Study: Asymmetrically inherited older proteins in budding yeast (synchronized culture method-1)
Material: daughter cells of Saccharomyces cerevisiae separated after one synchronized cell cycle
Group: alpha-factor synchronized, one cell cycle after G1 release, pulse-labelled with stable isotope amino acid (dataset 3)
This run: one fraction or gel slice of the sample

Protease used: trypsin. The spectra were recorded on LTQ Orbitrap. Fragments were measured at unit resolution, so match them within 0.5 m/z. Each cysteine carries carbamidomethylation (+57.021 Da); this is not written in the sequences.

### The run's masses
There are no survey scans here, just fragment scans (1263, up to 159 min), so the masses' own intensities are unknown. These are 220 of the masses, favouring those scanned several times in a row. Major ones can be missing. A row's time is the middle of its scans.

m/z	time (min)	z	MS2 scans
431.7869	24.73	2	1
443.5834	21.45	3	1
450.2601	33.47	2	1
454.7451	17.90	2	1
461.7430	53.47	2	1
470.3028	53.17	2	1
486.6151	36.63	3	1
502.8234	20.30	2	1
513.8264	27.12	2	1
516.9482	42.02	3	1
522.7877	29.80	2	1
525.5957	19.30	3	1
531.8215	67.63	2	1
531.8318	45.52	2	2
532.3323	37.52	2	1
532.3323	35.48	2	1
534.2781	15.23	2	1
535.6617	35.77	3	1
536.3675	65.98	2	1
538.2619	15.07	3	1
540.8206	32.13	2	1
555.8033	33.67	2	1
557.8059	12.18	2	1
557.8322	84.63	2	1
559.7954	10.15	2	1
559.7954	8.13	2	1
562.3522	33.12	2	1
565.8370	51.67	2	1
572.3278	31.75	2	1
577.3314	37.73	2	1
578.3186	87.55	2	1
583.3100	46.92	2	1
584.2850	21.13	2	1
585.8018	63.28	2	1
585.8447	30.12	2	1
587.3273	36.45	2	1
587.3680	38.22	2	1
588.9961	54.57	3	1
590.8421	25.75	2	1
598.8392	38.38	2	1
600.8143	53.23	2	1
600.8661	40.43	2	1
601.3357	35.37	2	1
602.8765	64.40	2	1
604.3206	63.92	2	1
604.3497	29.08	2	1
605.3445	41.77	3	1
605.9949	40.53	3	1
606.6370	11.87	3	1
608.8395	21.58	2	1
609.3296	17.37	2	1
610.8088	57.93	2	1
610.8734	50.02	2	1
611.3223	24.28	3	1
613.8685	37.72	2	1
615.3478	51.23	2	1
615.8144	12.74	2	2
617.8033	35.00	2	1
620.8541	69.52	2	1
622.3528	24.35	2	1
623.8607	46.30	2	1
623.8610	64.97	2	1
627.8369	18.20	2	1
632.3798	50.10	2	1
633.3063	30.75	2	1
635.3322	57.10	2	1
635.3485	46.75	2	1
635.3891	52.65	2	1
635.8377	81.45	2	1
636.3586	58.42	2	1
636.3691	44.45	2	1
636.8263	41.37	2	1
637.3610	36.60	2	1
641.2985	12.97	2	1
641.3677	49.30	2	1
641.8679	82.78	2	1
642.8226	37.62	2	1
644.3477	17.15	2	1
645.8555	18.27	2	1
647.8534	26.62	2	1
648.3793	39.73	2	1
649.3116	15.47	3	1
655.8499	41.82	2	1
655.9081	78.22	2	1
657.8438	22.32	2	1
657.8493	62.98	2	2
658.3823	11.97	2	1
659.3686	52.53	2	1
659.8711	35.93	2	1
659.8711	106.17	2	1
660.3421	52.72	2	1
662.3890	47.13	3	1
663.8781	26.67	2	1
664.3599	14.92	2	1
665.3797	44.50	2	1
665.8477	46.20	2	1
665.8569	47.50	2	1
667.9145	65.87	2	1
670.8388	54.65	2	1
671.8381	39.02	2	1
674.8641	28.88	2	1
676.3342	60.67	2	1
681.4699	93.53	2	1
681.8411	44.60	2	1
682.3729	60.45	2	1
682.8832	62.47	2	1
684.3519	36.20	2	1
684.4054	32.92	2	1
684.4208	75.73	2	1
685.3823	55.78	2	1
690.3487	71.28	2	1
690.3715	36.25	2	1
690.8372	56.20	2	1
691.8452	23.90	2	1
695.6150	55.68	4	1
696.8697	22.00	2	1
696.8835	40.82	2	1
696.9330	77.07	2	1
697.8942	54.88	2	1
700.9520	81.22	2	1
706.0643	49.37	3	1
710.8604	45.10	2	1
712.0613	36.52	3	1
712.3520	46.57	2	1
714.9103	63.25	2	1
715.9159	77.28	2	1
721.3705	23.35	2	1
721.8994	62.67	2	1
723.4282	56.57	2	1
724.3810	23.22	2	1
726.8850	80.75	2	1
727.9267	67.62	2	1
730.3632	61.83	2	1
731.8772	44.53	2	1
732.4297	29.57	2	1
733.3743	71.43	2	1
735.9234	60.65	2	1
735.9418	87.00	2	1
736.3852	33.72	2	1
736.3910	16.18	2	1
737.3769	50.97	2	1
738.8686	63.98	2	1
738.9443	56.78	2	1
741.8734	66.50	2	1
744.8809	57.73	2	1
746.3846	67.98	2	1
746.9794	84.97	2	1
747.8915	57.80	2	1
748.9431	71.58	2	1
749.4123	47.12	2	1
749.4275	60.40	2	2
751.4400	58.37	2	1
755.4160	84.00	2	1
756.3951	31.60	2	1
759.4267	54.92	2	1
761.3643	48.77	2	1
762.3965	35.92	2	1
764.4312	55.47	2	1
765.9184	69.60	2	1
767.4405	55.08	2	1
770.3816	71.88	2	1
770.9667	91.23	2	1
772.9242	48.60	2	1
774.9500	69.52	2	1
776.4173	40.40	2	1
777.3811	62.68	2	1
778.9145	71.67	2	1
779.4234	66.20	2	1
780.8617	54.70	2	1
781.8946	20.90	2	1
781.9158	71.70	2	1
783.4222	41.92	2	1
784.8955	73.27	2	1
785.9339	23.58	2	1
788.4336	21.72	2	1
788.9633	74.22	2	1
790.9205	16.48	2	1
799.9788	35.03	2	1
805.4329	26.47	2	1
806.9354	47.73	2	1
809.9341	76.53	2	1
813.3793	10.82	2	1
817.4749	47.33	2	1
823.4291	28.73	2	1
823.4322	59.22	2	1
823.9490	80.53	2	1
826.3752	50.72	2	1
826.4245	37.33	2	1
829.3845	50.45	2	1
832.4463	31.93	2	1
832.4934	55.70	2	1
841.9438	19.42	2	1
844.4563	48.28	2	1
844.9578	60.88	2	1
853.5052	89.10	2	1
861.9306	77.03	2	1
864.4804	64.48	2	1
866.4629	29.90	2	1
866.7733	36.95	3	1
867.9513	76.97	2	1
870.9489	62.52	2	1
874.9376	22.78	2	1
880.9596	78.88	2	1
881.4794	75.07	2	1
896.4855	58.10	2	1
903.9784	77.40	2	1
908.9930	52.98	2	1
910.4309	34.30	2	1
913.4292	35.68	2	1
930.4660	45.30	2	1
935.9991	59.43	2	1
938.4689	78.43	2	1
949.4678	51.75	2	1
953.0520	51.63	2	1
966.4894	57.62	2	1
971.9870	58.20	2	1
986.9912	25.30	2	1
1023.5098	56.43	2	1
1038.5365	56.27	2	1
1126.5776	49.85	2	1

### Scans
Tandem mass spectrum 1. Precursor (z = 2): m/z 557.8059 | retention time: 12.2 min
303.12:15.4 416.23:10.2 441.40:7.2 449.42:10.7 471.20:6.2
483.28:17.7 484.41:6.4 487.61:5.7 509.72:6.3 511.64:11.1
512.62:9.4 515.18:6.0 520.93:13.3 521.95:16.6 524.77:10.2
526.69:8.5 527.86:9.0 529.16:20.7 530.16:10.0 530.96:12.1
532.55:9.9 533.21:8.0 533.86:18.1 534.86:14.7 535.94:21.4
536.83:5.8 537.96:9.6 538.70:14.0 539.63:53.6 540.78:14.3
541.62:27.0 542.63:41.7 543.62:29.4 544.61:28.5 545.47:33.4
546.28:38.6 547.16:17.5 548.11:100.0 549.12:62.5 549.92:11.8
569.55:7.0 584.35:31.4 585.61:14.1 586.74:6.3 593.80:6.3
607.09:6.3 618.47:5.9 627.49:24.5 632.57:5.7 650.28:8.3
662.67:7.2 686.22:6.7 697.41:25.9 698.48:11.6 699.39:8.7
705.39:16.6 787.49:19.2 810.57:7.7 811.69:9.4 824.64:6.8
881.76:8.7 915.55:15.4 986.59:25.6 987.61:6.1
Peptide matches:
* KAQCPIIER [almost certain, 99%]
Source protein: Small ribosomal subunit protein uS7 (RPS5, P26783)
What each peak is: 471.20 b(4)-NH3, 627.49 y(5), 787.49 y(6), 811.69 b(7), 915.55 y(7), 986.59 y(8), 987.61 y(8)+i

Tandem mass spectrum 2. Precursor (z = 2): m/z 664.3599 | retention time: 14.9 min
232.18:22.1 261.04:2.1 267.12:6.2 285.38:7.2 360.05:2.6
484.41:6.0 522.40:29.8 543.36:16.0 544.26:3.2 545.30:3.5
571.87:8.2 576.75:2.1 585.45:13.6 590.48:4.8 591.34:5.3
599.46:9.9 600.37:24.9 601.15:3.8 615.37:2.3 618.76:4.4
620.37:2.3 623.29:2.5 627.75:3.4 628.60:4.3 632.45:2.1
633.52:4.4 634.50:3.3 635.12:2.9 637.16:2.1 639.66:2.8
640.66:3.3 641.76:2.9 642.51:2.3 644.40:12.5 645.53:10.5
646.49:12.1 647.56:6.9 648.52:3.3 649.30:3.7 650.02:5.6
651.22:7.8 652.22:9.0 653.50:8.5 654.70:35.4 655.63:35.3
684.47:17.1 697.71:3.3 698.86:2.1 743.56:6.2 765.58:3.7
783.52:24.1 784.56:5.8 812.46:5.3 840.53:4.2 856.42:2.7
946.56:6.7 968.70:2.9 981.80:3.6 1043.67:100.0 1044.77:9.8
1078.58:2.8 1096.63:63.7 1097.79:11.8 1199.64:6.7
Peptide matches:
* KGVPYVVTHDGR [almost certain, 99%]
Source protein: Small ribosomal subunit protein eS4B (RPS4B, P0CX36)
What each peak is: 232.18 y(2), 267.12 b(3)-H2O, 285.38 b(3), 484.41 y(4), 522.40 y(9)^2, 545.30 b(5), 571.87 y(10)^2, 585.45 y(5), 600.37 y(11)^2, 644.40 b(6), 684.47 y(6), 743.56 b(7), 765.58 y(7)-H2O, 783.52 y(7), 784.56 y(7)+i, 946.56 y(8), 981.80 b(9), 1043.67 y(9), 1044.77 y(9)+i, 1078.58 b(10)-H2O, 1096.63 b(10), 1097.79 b(10)+i, 1199.64 y(11)

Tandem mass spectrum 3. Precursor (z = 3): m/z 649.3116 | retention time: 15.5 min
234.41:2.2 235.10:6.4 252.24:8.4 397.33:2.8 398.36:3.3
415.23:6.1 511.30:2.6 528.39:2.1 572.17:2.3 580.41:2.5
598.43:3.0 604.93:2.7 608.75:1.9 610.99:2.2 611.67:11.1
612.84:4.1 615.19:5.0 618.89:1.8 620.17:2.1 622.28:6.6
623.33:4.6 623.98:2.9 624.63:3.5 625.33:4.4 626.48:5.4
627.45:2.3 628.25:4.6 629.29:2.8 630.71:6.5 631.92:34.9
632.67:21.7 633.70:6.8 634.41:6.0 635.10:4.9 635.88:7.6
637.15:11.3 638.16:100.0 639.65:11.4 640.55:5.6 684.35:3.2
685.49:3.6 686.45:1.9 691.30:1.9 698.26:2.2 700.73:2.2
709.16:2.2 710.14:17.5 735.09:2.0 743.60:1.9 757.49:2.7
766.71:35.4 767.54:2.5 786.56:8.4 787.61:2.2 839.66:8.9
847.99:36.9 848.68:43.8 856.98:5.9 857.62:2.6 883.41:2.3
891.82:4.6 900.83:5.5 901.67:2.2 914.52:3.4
Peptide matches:
* NHYITASNMQTSHQVSK [almost certain, 99%]
Source protein: Fatty acyl-CoA synthetase and RNA processing-associated kinase 1 (FRK1, Q03002)
What each peak is: 252.24 b(2), 415.23 b(3), 528.39 b(4), 598.43 y(5), 611.67 y(16)^3, 623.98 y(11)^2, 685.49 y(6), 686.45 y(6)+i, 710.14 y(13)^2, 766.71 y(14)^2, 786.56 y(7), 847.99 y(15)^2, 914.52 y(8)

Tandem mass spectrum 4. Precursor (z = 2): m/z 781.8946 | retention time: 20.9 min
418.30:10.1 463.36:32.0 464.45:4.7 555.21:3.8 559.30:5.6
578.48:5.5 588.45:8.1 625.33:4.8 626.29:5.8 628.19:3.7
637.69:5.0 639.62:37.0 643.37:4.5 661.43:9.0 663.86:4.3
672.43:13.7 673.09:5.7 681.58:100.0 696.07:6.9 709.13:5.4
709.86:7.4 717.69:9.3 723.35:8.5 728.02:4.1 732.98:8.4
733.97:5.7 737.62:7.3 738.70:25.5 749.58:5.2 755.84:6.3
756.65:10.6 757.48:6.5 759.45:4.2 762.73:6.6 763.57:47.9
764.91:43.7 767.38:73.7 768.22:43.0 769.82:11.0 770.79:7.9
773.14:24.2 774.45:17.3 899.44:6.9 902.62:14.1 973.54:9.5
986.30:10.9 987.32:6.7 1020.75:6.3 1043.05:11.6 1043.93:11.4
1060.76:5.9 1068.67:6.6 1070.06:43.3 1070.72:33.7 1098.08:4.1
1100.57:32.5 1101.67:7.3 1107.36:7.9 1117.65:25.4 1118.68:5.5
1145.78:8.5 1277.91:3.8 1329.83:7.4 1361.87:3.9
Peptide matches:
* SNPFGSAKPVDTQSK [almost certain, 99%]
Source protein: Protein PSP2 (PSP2, P50109)
What each peak is: 418.30 a(4), 463.36 y(4), 464.45 y(4)+i, 578.48 y(5), 643.37 b(7)-H2O, 661.43 b(7), 672.43 y(13)-H2O^2, 681.58 y(13)^2, 738.70 y(14)^2, 773.14 parent-H2O^2, 774.45 y(7), 902.62 y(8), 973.54 y(9), 1060.76 y(10), 1100.57 b(11), 1101.67 b(11)+i, 1117.65 y(11), 1118.68 y(11)+i, 1329.83 b(13), 1361.87 y(13)

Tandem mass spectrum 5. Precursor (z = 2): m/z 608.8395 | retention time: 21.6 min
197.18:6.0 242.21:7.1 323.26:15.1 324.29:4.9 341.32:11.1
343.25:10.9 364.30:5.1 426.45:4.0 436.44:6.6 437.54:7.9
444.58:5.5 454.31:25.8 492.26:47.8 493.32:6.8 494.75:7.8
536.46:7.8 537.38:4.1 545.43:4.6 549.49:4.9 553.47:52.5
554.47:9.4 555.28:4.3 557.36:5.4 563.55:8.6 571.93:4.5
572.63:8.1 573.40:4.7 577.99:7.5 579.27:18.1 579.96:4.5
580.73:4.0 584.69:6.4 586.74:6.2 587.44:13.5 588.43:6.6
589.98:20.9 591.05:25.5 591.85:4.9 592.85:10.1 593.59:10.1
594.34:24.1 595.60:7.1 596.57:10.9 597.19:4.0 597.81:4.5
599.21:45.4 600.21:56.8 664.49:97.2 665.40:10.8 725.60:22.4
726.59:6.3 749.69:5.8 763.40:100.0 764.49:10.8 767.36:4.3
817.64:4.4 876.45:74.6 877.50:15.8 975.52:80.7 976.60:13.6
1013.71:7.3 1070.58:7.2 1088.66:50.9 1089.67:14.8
Peptide matches:
* KLVIVGDGACGK [almost certain, 99%]
Source protein: GTP-binding protein RHO1 (RHO1, P06780)
What each peak is: 242.21 b(2), 323.26 b(3)-H2O, 341.32 b(3), 364.30 y(3), 426.45 a(4), 436.44 b(4)-H2O, 454.31 b(4), 492.26 y(5), 493.32 y(5)+i, 536.46 b(5)-NH3, 553.47 b(5), 554.47 b(5)+i, 600.21 parent-H2O^2, 664.49 y(7), 665.40 y(7)+i, 725.60 b(7), 726.59 b(7)+i, 763.40 y(8), 876.45 y(9), 877.50 y(9)+i, 975.52 y(10), 976.60 y(10)+i, 1013.71 b(10), 1088.66 y(11), 1089.67 y(11)+i

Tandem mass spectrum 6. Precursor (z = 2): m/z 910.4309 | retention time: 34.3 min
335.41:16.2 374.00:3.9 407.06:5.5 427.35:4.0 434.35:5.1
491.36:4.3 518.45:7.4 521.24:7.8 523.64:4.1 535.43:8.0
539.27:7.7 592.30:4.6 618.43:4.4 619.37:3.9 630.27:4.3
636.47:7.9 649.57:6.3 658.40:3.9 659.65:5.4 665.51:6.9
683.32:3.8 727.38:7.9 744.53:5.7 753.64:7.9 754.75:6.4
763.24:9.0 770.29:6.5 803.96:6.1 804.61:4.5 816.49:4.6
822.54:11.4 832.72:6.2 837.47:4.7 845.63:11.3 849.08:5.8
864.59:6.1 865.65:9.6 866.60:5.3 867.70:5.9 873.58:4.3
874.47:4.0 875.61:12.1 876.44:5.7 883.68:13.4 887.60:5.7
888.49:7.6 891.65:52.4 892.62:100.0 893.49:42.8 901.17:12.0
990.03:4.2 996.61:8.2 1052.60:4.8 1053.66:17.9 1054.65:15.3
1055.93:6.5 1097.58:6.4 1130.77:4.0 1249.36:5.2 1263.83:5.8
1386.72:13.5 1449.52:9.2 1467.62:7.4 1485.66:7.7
Peptide matches:
* STSSASTTTSSWTTVTSK [almost certain, 99%]
Source protein: Protein SMY2 (SMY2, P32909)
What each peak is: 335.41 y(3), 518.45 y(5)-NH3, 521.24 b(6), 535.43 y(5), 618.43 y(6)-H2O, 636.47 y(6), 804.61 y(7)-H2O, 816.49 y(16)^2, 822.54 y(7), 891.65 y(8)-H2O, 892.62 y(8)-NH3, 893.49 y(8)-NH3+i, 996.61 y(9), 1097.58 y(10), 1386.72 b(14) or y(13), 1485.66 b(15)

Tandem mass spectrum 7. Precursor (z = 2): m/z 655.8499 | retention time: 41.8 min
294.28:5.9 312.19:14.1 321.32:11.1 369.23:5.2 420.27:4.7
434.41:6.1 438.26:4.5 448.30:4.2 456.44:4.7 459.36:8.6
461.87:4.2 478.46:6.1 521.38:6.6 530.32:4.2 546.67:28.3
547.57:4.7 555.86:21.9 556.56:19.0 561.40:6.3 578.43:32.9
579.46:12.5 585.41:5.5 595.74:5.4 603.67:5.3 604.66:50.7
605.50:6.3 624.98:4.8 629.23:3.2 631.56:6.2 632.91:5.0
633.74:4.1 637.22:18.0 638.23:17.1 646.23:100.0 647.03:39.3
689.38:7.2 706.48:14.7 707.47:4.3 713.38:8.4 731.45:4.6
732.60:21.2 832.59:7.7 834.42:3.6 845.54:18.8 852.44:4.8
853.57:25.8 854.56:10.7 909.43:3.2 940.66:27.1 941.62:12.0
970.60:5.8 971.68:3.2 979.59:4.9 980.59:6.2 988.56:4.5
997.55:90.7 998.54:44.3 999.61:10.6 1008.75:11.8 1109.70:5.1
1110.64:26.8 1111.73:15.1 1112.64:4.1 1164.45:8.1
Peptide matches:
* SNTYITTAGAALK [almost certain, 99%]
Source protein: Cysteine--tRNA ligase (YNL247W, P53852)
What each peak is: 438.26 a(4), 448.30 b(4)-H2O, 459.36 y(5), 546.67 y(11)-H2O^2, 561.40 b(5)-H2O, 631.56 y(7), 732.60 y(8), 834.42 b(8)-H2O, 845.54 y(9), 852.44 b(8), 909.43 b(9), 980.59 b(10), 1008.75 y(10), 1109.70 y(11)

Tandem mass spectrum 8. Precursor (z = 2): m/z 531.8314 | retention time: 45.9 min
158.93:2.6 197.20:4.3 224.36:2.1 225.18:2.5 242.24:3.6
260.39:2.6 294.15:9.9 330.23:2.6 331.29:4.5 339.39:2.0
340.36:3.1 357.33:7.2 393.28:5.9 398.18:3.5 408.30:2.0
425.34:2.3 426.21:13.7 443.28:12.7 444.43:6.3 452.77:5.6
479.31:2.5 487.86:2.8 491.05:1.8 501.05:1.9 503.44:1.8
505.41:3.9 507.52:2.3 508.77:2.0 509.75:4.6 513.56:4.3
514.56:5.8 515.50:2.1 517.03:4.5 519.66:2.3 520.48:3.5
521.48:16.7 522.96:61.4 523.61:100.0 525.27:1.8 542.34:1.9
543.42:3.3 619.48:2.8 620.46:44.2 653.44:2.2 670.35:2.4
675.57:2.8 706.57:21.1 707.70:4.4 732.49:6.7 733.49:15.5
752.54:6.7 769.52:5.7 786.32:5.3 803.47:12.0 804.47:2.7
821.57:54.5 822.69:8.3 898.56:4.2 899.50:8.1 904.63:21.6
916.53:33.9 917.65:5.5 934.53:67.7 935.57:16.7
Peptide matches:
* KLDYVLALK [almost certain, 99%]
Source protein: Small ribosomal subunit protein uS4B (RPS9B, P05755) (or a close relative)
What each peak is: 224.36 b(2)-H2O, 225.18 b(2)-NH3, 260.39 y(2), 331.29 y(3), 340.36 b(3)-NH3, 357.33 b(3), 520.48 b(4), 522.96 parent-H2O^2, 543.42 y(5), 619.48 b(5), 706.57 y(6), 707.70 y(6)+i, 732.49 b(6), 803.47 b(7), 821.57 y(7), 822.69 y(7)+i, 898.56 b(8)-H2O, 899.50 b(8)-NH3, 916.53 b(8), 934.53 y(8), 935.57 y(8)+i

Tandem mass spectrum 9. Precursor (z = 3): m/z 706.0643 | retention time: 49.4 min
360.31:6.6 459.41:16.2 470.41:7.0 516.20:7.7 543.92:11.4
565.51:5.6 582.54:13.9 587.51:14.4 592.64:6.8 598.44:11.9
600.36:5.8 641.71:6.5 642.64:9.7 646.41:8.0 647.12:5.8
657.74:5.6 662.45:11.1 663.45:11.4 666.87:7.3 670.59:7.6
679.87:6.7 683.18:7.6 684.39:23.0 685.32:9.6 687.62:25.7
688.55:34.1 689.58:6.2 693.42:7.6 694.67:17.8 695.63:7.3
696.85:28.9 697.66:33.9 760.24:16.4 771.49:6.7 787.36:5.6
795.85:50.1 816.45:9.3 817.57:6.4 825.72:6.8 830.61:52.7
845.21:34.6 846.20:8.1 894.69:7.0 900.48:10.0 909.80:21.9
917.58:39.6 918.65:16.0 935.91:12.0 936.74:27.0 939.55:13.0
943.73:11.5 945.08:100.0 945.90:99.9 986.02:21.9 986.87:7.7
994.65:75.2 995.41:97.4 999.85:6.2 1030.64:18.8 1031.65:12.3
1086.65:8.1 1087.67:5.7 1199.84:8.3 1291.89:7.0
Peptide matches:
* KVAEVAVQNFITNDKVNVK [almost certain, 99%]
Source protein: Eukaryotic peptide chain release factor subunit 1 (SUP45, P12385)
What each peak is: 360.31 y(3), 459.41 y(4), 470.41 b(9)^2, 543.92 b(10)^2, 587.51 y(5), 598.44 b(6), 600.36 b(11)^2, 646.41 y(11)^2, 663.45 y(18)^3, 684.39 y(6)-H2O, 685.32 y(6)-H2O+i, 697.66 b(7), 760.24 y(13)^2, 795.85 y(14)^2, 816.45 y(7), 845.21 y(15)^2, 900.48 y(8)-NH3 or y(16)-H2O^2, 909.80 y(16)^2, 917.58 y(8), 918.65 y(8)+i, 939.55 b(9), 945.08 y(17)^2, 994.65 y(18)^2, 1030.64 y(9), 1031.65 y(9)+i, 1086.65 b(10), 1087.67 b(10)+i, 1199.84 b(11), 1291.89 y(11)

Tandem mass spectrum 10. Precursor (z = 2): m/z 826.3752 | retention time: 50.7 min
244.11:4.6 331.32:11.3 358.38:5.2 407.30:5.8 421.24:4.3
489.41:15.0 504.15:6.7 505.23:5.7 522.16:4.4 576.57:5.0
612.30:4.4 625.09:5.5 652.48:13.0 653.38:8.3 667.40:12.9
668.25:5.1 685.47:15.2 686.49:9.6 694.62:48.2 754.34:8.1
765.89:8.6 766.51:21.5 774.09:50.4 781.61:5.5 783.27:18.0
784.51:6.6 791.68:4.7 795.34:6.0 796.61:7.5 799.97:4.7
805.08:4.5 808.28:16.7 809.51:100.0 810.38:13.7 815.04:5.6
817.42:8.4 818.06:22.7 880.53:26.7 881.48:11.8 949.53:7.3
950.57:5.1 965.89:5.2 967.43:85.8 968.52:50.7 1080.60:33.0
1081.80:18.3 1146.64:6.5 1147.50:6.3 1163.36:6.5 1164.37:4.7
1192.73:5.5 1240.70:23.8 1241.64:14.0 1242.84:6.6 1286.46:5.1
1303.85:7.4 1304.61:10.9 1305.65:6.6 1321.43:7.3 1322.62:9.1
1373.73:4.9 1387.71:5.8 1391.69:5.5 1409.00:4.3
Peptide matches:
* YTFCLSNNYGTSPK [almost certain, 99%]
Source protein: Protein ERP4 (ERP4, Q12450)
What each peak is: 331.32 y(3), 489.41 y(5), 652.48 y(6), 667.40 b(5)-H2O, 668.25 b(5)-H2O+i, 685.47 b(5), 694.62 y(12)^2, 754.34 b(6)-H2O, 766.51 y(7), 817.42 parent-H2O^2, 880.53 y(8), 881.48 y(8)+i, 949.53 y(9)-H2O, 967.43 y(9), 968.52 y(9)+i, 1080.60 y(10), 1081.80 y(10)+i, 1146.64 b(9)-NH3, 1240.70 y(11), 1241.64 y(11)+i, 1304.61 b(11)-NH3, 1305.65 b(11)-NH3+i, 1387.71 y(12), 1391.69 b(12)-NH3

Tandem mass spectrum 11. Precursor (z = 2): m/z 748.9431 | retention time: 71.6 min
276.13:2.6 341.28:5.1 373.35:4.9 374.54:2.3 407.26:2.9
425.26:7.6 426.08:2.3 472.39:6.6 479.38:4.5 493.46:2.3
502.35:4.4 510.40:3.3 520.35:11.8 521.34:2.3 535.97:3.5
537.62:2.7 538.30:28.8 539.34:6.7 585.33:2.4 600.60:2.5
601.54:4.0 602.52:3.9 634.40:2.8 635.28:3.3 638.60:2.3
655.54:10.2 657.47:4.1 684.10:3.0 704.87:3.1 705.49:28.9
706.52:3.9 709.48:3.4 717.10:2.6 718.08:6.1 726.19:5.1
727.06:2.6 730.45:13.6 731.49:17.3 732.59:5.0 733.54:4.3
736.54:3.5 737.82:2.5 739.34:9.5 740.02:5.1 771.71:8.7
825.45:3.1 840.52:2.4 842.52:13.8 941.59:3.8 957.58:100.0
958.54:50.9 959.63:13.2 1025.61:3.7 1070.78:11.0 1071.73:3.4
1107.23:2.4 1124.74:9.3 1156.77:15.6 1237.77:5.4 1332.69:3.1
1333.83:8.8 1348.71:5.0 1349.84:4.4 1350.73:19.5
Peptide matches:
* NLISQVANGQVLIK [almost certain, 99%]
Source protein: Dolichyl-diphosphooligosaccharide--protein glycosyltransferase subunit 1 (OST1, P41543)
What each peak is: 341.28 b(3), 373.35 y(3), 472.39 y(4), 538.30 b(5)-H2O, 600.60 y(5), 638.60 b(6)-NH3, 655.54 b(6), 657.47 y(6), 709.48 b(7)-NH3, 740.02 parent-H2O^2, 771.71 y(7), 825.45 y(8)-NH3, 840.52 b(8), 842.52 y(8), 941.59 y(9), 1025.61 b(10), 1124.74 b(11), 1156.77 y(11), 1237.77 b(12), 1332.69 b(13)-H2O, 1333.83 b(13)-NH3, 1350.73 b(13)

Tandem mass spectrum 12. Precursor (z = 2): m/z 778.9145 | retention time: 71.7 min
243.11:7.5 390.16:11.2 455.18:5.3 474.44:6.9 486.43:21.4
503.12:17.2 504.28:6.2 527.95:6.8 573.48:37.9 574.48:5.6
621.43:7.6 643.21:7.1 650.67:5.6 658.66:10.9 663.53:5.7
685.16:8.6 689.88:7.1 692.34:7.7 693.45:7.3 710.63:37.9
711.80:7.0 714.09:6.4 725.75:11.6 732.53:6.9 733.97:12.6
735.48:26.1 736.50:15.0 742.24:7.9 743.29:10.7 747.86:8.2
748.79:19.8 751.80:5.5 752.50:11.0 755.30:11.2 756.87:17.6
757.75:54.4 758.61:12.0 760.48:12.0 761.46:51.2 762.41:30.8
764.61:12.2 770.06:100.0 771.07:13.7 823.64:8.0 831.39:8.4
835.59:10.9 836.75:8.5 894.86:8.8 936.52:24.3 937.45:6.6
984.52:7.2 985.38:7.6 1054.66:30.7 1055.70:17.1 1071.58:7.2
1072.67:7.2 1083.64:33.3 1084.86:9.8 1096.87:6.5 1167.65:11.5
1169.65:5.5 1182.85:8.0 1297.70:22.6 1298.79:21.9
Peptide matches:
* MKDVFTSFVQNIK [almost certain, 98%]
Source protein: Serine/threonine-protein kinase STE20 (STE20, Q03497)
What each peak is: 243.11 b(2)-NH3, 474.44 b(4), 621.43 b(5), 770.06 parent-H2O^2, 835.59 y(7), 936.52 y(8), 937.45 y(8)+i, 1083.64 y(9), 1182.85 y(10), 1297.70 y(11) or b(11)

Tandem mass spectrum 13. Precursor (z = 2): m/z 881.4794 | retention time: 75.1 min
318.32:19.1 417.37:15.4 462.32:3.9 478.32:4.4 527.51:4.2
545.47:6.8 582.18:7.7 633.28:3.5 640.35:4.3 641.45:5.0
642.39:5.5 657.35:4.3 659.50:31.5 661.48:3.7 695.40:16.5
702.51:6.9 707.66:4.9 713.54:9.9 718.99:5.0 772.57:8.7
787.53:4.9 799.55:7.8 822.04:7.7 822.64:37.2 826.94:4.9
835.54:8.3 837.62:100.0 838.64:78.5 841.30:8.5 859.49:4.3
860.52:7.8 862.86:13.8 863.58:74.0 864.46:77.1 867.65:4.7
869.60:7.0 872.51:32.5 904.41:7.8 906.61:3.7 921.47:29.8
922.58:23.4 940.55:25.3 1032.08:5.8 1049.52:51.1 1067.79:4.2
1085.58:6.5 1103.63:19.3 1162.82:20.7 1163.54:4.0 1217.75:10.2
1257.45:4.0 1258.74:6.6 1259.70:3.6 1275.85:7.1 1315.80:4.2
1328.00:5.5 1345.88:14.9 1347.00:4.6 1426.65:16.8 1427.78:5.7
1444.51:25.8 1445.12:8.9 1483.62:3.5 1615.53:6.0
Peptide matches:
* SLGASALLQVYNQVGNK [almost certain, 99%]
Source protein: Phosphoribosylformylglycinamidine synthase (ADE6, P38972)
What each peak is: 318.32 y(3), 417.37 y(4), 527.51 y(5)-H2O, 545.47 y(5), 641.45 y(6)-H2O, 642.39 y(6)-NH3, 659.50 y(6), 695.40 b(8)-H2O, 713.54 b(8), 772.57 y(15)-H2O^2, 822.64 y(7), 841.30 b(9), 872.51 parent-H2O^2, 904.41 y(8)-NH3, 921.47 y(8), 940.55 b(10), 1049.52 y(9), 1085.58 b(11)-H2O, 1103.63 b(11), 1162.82 y(10), 1217.75 b(12), 1258.74 y(11)-NH3, 1259.70 y(11)-NH3+i, 1275.85 y(11), 1328.00 b(13)-H2O, 1345.88 b(13), 1445.12 b(14)

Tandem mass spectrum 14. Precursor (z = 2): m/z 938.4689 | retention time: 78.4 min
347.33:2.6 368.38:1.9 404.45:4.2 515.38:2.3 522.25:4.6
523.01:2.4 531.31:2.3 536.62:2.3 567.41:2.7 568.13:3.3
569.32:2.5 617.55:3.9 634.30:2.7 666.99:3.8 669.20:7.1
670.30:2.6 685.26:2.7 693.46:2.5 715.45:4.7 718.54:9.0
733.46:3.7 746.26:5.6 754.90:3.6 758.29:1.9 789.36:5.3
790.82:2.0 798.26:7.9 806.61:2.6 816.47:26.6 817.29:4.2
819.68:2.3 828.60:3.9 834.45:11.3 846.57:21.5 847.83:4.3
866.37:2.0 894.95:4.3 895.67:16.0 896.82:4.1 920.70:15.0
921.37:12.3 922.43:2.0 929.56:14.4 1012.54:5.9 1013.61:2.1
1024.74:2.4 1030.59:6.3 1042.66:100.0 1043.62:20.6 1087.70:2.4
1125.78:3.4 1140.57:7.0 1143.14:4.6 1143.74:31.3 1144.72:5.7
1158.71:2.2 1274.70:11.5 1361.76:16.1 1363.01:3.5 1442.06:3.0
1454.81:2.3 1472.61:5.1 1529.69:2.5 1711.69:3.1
Peptide matches:
* YGFFSMTPVGATNVGSIK [almost certain, 99%]
Source protein: Phosphatidylserine decarboxylase proenzyme 1, mitochondrial (PSD1, P39006)
What each peak is: 347.33 y(3), 404.45 y(4), 515.38 b(4), 617.55 y(6), 715.45 b(6)-H2O, 718.54 y(7), 733.46 b(6), 754.90 y(15)^2, 816.47 b(7)-H2O, 817.29 b(7)-H2O+i, 834.45 b(7), 846.57 y(9), 929.56 parent-H2O^2, 1012.54 b(9)-H2O, 1013.61 b(9)-H2O+i, 1024.74 y(11)-H2O, 1030.59 b(9), 1042.66 y(11), 1043.62 y(11)+i, 1087.70 b(10), 1125.78 y(12)-H2O, 1140.57 b(11)-H2O, 1143.74 y(12), 1144.72 y(12)+i, 1158.71 b(11), 1274.70 y(13), 1361.76 y(14), 1454.81 b(14)-H2O, 1472.61 b(14), 1529.69 b(15)

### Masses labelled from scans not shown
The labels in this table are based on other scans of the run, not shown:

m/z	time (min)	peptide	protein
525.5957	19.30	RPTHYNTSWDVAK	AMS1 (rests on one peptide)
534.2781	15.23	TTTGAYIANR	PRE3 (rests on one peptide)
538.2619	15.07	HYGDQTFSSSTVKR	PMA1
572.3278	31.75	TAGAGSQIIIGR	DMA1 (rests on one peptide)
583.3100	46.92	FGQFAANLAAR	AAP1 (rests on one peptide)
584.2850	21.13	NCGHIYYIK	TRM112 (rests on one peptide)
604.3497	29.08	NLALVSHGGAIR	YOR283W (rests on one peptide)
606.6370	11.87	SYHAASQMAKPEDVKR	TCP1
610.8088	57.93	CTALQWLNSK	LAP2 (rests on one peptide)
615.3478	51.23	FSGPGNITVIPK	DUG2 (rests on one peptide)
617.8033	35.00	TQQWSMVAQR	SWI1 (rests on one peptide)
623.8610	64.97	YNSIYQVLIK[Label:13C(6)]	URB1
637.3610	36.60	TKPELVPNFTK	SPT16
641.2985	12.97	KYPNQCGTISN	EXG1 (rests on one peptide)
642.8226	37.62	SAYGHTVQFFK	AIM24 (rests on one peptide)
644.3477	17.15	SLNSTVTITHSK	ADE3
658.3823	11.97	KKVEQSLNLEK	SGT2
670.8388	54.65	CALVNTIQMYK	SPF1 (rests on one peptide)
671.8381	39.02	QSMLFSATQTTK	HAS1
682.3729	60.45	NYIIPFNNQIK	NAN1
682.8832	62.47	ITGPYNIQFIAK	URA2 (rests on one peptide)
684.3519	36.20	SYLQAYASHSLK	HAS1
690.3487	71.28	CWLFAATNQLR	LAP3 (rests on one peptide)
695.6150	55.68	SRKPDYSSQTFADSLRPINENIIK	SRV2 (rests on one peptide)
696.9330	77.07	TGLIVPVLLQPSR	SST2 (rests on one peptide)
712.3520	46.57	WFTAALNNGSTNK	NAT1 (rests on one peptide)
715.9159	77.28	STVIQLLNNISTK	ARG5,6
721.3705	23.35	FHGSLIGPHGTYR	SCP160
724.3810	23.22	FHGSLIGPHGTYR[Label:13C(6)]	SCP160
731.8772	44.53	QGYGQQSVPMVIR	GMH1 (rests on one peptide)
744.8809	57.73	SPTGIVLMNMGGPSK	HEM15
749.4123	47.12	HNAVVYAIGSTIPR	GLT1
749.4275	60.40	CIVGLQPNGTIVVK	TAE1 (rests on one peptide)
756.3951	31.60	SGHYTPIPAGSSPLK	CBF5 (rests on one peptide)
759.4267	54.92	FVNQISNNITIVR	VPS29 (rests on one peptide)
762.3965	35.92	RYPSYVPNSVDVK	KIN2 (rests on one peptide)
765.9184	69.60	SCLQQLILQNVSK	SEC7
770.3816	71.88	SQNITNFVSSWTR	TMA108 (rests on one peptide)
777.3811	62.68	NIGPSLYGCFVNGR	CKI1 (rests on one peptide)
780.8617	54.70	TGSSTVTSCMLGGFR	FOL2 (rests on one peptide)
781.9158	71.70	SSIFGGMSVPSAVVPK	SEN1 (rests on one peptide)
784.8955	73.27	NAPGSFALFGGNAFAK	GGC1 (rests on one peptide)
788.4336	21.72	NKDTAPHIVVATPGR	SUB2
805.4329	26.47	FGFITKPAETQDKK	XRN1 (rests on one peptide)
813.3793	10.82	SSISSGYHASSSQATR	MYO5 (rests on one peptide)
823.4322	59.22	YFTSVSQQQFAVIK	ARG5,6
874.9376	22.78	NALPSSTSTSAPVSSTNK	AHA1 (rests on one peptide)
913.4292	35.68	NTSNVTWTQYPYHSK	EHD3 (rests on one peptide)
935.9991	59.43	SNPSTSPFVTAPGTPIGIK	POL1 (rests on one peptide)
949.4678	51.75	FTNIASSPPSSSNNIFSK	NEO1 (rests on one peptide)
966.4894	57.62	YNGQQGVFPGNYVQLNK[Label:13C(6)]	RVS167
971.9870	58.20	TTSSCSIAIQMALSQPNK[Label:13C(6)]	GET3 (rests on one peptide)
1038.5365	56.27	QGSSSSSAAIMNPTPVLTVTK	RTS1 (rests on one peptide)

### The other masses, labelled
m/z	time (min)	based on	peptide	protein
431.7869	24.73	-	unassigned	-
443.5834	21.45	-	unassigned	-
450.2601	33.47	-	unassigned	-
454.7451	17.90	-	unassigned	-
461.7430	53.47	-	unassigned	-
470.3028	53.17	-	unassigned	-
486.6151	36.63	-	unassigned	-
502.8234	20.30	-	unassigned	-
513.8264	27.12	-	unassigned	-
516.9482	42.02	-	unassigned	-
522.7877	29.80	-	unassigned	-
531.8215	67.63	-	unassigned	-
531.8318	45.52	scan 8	KLDYVLALK	RPS9B (or a close relative)
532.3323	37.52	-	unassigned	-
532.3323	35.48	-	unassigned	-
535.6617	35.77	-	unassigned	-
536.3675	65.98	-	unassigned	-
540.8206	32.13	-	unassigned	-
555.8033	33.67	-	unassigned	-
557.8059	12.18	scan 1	KAQCPIIER	RPS5
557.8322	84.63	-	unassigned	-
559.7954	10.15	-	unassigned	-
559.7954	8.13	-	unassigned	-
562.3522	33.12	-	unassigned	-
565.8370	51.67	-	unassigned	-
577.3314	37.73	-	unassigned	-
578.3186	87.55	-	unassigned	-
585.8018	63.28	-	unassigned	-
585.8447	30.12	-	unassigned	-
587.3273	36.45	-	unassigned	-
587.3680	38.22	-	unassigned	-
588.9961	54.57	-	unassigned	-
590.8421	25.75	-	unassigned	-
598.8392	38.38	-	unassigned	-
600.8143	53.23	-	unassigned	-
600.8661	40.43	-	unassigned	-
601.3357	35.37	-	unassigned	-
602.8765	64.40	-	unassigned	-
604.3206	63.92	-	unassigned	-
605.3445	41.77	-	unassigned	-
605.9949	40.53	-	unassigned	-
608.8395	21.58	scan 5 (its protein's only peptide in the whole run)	KLVIVGDGACGK	RHO1 (rests on one peptide)
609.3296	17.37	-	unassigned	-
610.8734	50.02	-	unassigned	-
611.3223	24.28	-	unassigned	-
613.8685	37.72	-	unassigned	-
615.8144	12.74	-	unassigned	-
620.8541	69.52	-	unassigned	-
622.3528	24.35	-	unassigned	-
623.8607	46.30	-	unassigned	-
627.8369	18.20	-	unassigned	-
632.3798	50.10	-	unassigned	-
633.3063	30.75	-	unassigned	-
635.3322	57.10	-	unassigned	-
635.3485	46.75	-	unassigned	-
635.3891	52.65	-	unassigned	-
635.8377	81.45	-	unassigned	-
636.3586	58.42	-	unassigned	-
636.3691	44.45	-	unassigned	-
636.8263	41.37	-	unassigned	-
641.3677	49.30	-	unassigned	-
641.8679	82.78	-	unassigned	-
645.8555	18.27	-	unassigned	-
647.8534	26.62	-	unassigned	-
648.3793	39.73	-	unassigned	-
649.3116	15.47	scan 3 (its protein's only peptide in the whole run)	NHYITASNMQTSHQVSK	FRK1 (rests on one peptide)
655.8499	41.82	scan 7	SNTYITTAGAALK	YNL247W
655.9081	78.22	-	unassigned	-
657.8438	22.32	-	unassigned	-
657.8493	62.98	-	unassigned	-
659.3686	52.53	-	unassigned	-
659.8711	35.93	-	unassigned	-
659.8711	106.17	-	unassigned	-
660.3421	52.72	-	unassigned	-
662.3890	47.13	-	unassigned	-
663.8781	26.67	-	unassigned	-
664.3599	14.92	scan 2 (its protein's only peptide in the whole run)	KGVPYVVTHDGR	RPS4B (rests on one peptide)
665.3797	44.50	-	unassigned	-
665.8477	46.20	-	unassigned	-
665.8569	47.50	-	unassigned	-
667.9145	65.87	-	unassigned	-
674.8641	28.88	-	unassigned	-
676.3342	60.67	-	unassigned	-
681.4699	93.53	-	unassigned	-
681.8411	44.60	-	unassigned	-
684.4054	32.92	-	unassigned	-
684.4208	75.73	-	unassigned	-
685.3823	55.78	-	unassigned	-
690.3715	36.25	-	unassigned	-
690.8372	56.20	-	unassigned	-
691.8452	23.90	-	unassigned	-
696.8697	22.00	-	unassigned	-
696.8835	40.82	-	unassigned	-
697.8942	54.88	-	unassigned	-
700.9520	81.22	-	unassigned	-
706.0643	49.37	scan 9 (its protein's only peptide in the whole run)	KVAEVAVQNFITNDKVNVK	SUP45 (rests on one peptide)
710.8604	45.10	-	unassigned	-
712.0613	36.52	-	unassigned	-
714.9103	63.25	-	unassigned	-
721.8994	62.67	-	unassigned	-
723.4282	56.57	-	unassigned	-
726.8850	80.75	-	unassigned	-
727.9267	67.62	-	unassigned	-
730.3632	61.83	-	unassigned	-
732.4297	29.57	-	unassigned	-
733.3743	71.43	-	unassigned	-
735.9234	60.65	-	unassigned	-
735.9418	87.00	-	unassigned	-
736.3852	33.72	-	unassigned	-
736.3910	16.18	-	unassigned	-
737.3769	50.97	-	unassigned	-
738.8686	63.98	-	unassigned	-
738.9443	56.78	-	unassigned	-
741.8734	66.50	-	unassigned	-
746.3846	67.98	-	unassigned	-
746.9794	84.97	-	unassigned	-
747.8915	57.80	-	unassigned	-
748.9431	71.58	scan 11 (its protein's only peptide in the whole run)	NLISQVANGQVLIK	OST1 (rests on one peptide)
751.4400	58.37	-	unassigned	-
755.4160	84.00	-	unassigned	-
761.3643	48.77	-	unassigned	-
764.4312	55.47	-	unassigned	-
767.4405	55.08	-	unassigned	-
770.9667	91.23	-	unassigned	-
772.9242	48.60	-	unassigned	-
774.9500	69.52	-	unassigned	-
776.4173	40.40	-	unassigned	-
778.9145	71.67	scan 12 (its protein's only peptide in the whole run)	MKDVFTSFVQNIK	STE20 (rests on one peptide)
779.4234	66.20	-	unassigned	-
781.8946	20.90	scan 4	SNPFGSAKPVDTQSK	PSP2
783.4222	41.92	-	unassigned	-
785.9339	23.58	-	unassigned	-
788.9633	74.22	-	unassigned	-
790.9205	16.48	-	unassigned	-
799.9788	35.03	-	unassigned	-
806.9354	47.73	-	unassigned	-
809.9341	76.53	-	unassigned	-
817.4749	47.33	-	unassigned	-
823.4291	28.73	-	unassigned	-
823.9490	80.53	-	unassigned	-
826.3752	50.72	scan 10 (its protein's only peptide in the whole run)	YTFCLSNNYGTSPK	ERP4 (rests on one peptide)
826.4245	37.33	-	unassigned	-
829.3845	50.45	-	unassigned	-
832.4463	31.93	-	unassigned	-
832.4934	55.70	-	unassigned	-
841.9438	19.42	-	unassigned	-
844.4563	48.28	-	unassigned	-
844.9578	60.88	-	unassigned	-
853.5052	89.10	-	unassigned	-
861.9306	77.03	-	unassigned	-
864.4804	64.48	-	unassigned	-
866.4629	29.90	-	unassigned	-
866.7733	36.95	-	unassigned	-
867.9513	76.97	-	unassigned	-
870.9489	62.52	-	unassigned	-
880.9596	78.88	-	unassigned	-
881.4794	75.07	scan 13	SLGASALLQVYNQVGNK	ADE6
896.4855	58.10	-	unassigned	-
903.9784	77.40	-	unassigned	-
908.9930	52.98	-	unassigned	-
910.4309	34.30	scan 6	STSSASTTTSSWTTVTSK	SMY2
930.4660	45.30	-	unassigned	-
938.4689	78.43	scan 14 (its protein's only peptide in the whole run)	YGFFSMTPVGATNVGSIK	PSD1 (rests on one peptide)
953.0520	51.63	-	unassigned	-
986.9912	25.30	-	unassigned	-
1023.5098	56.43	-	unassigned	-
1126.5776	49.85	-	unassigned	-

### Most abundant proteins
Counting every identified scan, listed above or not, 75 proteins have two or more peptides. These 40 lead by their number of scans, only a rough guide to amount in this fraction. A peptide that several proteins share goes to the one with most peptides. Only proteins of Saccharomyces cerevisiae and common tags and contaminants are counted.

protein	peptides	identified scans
Pyruvate decarboxylase isozyme 1 (PDC1, P06169)	3	61
Glyceraldehyde-3-phosphate dehydrogenase 3 (TDH3, P00359) (or a close relative)	3	45
Alcohol dehydrogenase 1 (ADH1, P00330)	2	38
Pyruvate kinase 1 (CDC19, P00549)	3	25
Phosphoglycerate mutase 1 (GPM1, P00950)	2	12
Small ribosomal subunit protein uS17A (RPS11A, P0CX47)	3	10
Fatty acid synthase subunit beta (FAS1, P07149)	4	7
Polyadenylate-binding protein, cytoplasmic and nuclear (PAB1, P04147)	3	6
Small ribosomal subunit protein uS2B (RPS0B, P46654) (or a close relative)	2	5
Hexokinase-1 (HXK1, P04806)	2	5
Pentafunctional AROM polypeptide (ARO1, P08566)	4	4
Elongation factor 3A (YEF3, P16521)	4	4
ADP,ATP carrier protein 2 (PET9, P18239)	4	4
Non-selective voltage-gated ion channel 1 (POR1, P04840)	3	4
Mannose-1-phosphate guanyltransferase (PSA1, P41940)	2	4
Phosphoglycerate kinase (PGK1, P00560)	2	4
Protein SCP160 (SCP160, P06105)	2	4
ATP-dependent RNA helicase HAS1 (HAS1, Q03532)	3	3
Nucleoporin NSP1 (NSP1, P14907)	3	3
D-2-hydroxyglutarate--pyruvate transhydrogenase DLD3 (DLD3, P39976)	3	3
5-methyltetrahydropteroyltriglutamate--homocysteine methyltransferase (MET6, P05694)	3	3
Isoleucine--tRNA ligase, cytoplasmic (ILS1, P09436)	3	3
Large ribosomal subunit protein eL21A (RPL21A, Q02753)	3	3
Large ribosomal subunit protein uL4A (RPL4A, P10664)	2	3
ATP-dependent RNA helicase SUB2 (SUB2, Q07478)	2	3
Adenosylhomocysteinase (SAH1, P39954)	2	3
Large ribosomal subunit protein uL11A (RPL12A, P0CX53)	2	3
Small ribosomal subunit protein uS4B (RPS9B, P05755) (or a close relative)	2	3
Reduced viability upon starvation protein 167 (RVS167, P39743)	2	3
Small glutamine-rich tetratricopeptide repeat-containing protein 2 (SGT2, Q12118)	2	3
Branched-chain-amino-acid aminotransferase, mitochondrial (BAT1, P38891)	2	3
Large ribosomal subunit protein uL29A (RPL35A, P0CX84)	2	3
Cystathionine beta-synthase (CYS4, P32582)	2	2
Eukaryotic translation initiation factor 3 subunit A (RPG1, P38249)	2	2
Eukaryotic peptide chain release factor GTP-binding subunit (SUP35, P05453)	2	2
Protein SMY2 (SMY2, P32909)	2	2
Ubiquitin carboxyl-terminal hydrolase 6 (UBP6, P43593)	2	2
Nuclear protein localization protein 4 (NPL4, P33755)	2	2
Plasma membrane ATPase 1 (PMA1, P05030)	2	2
Glucose-6-phosphate 1-epimerase (YMR099C, Q03161)	2	2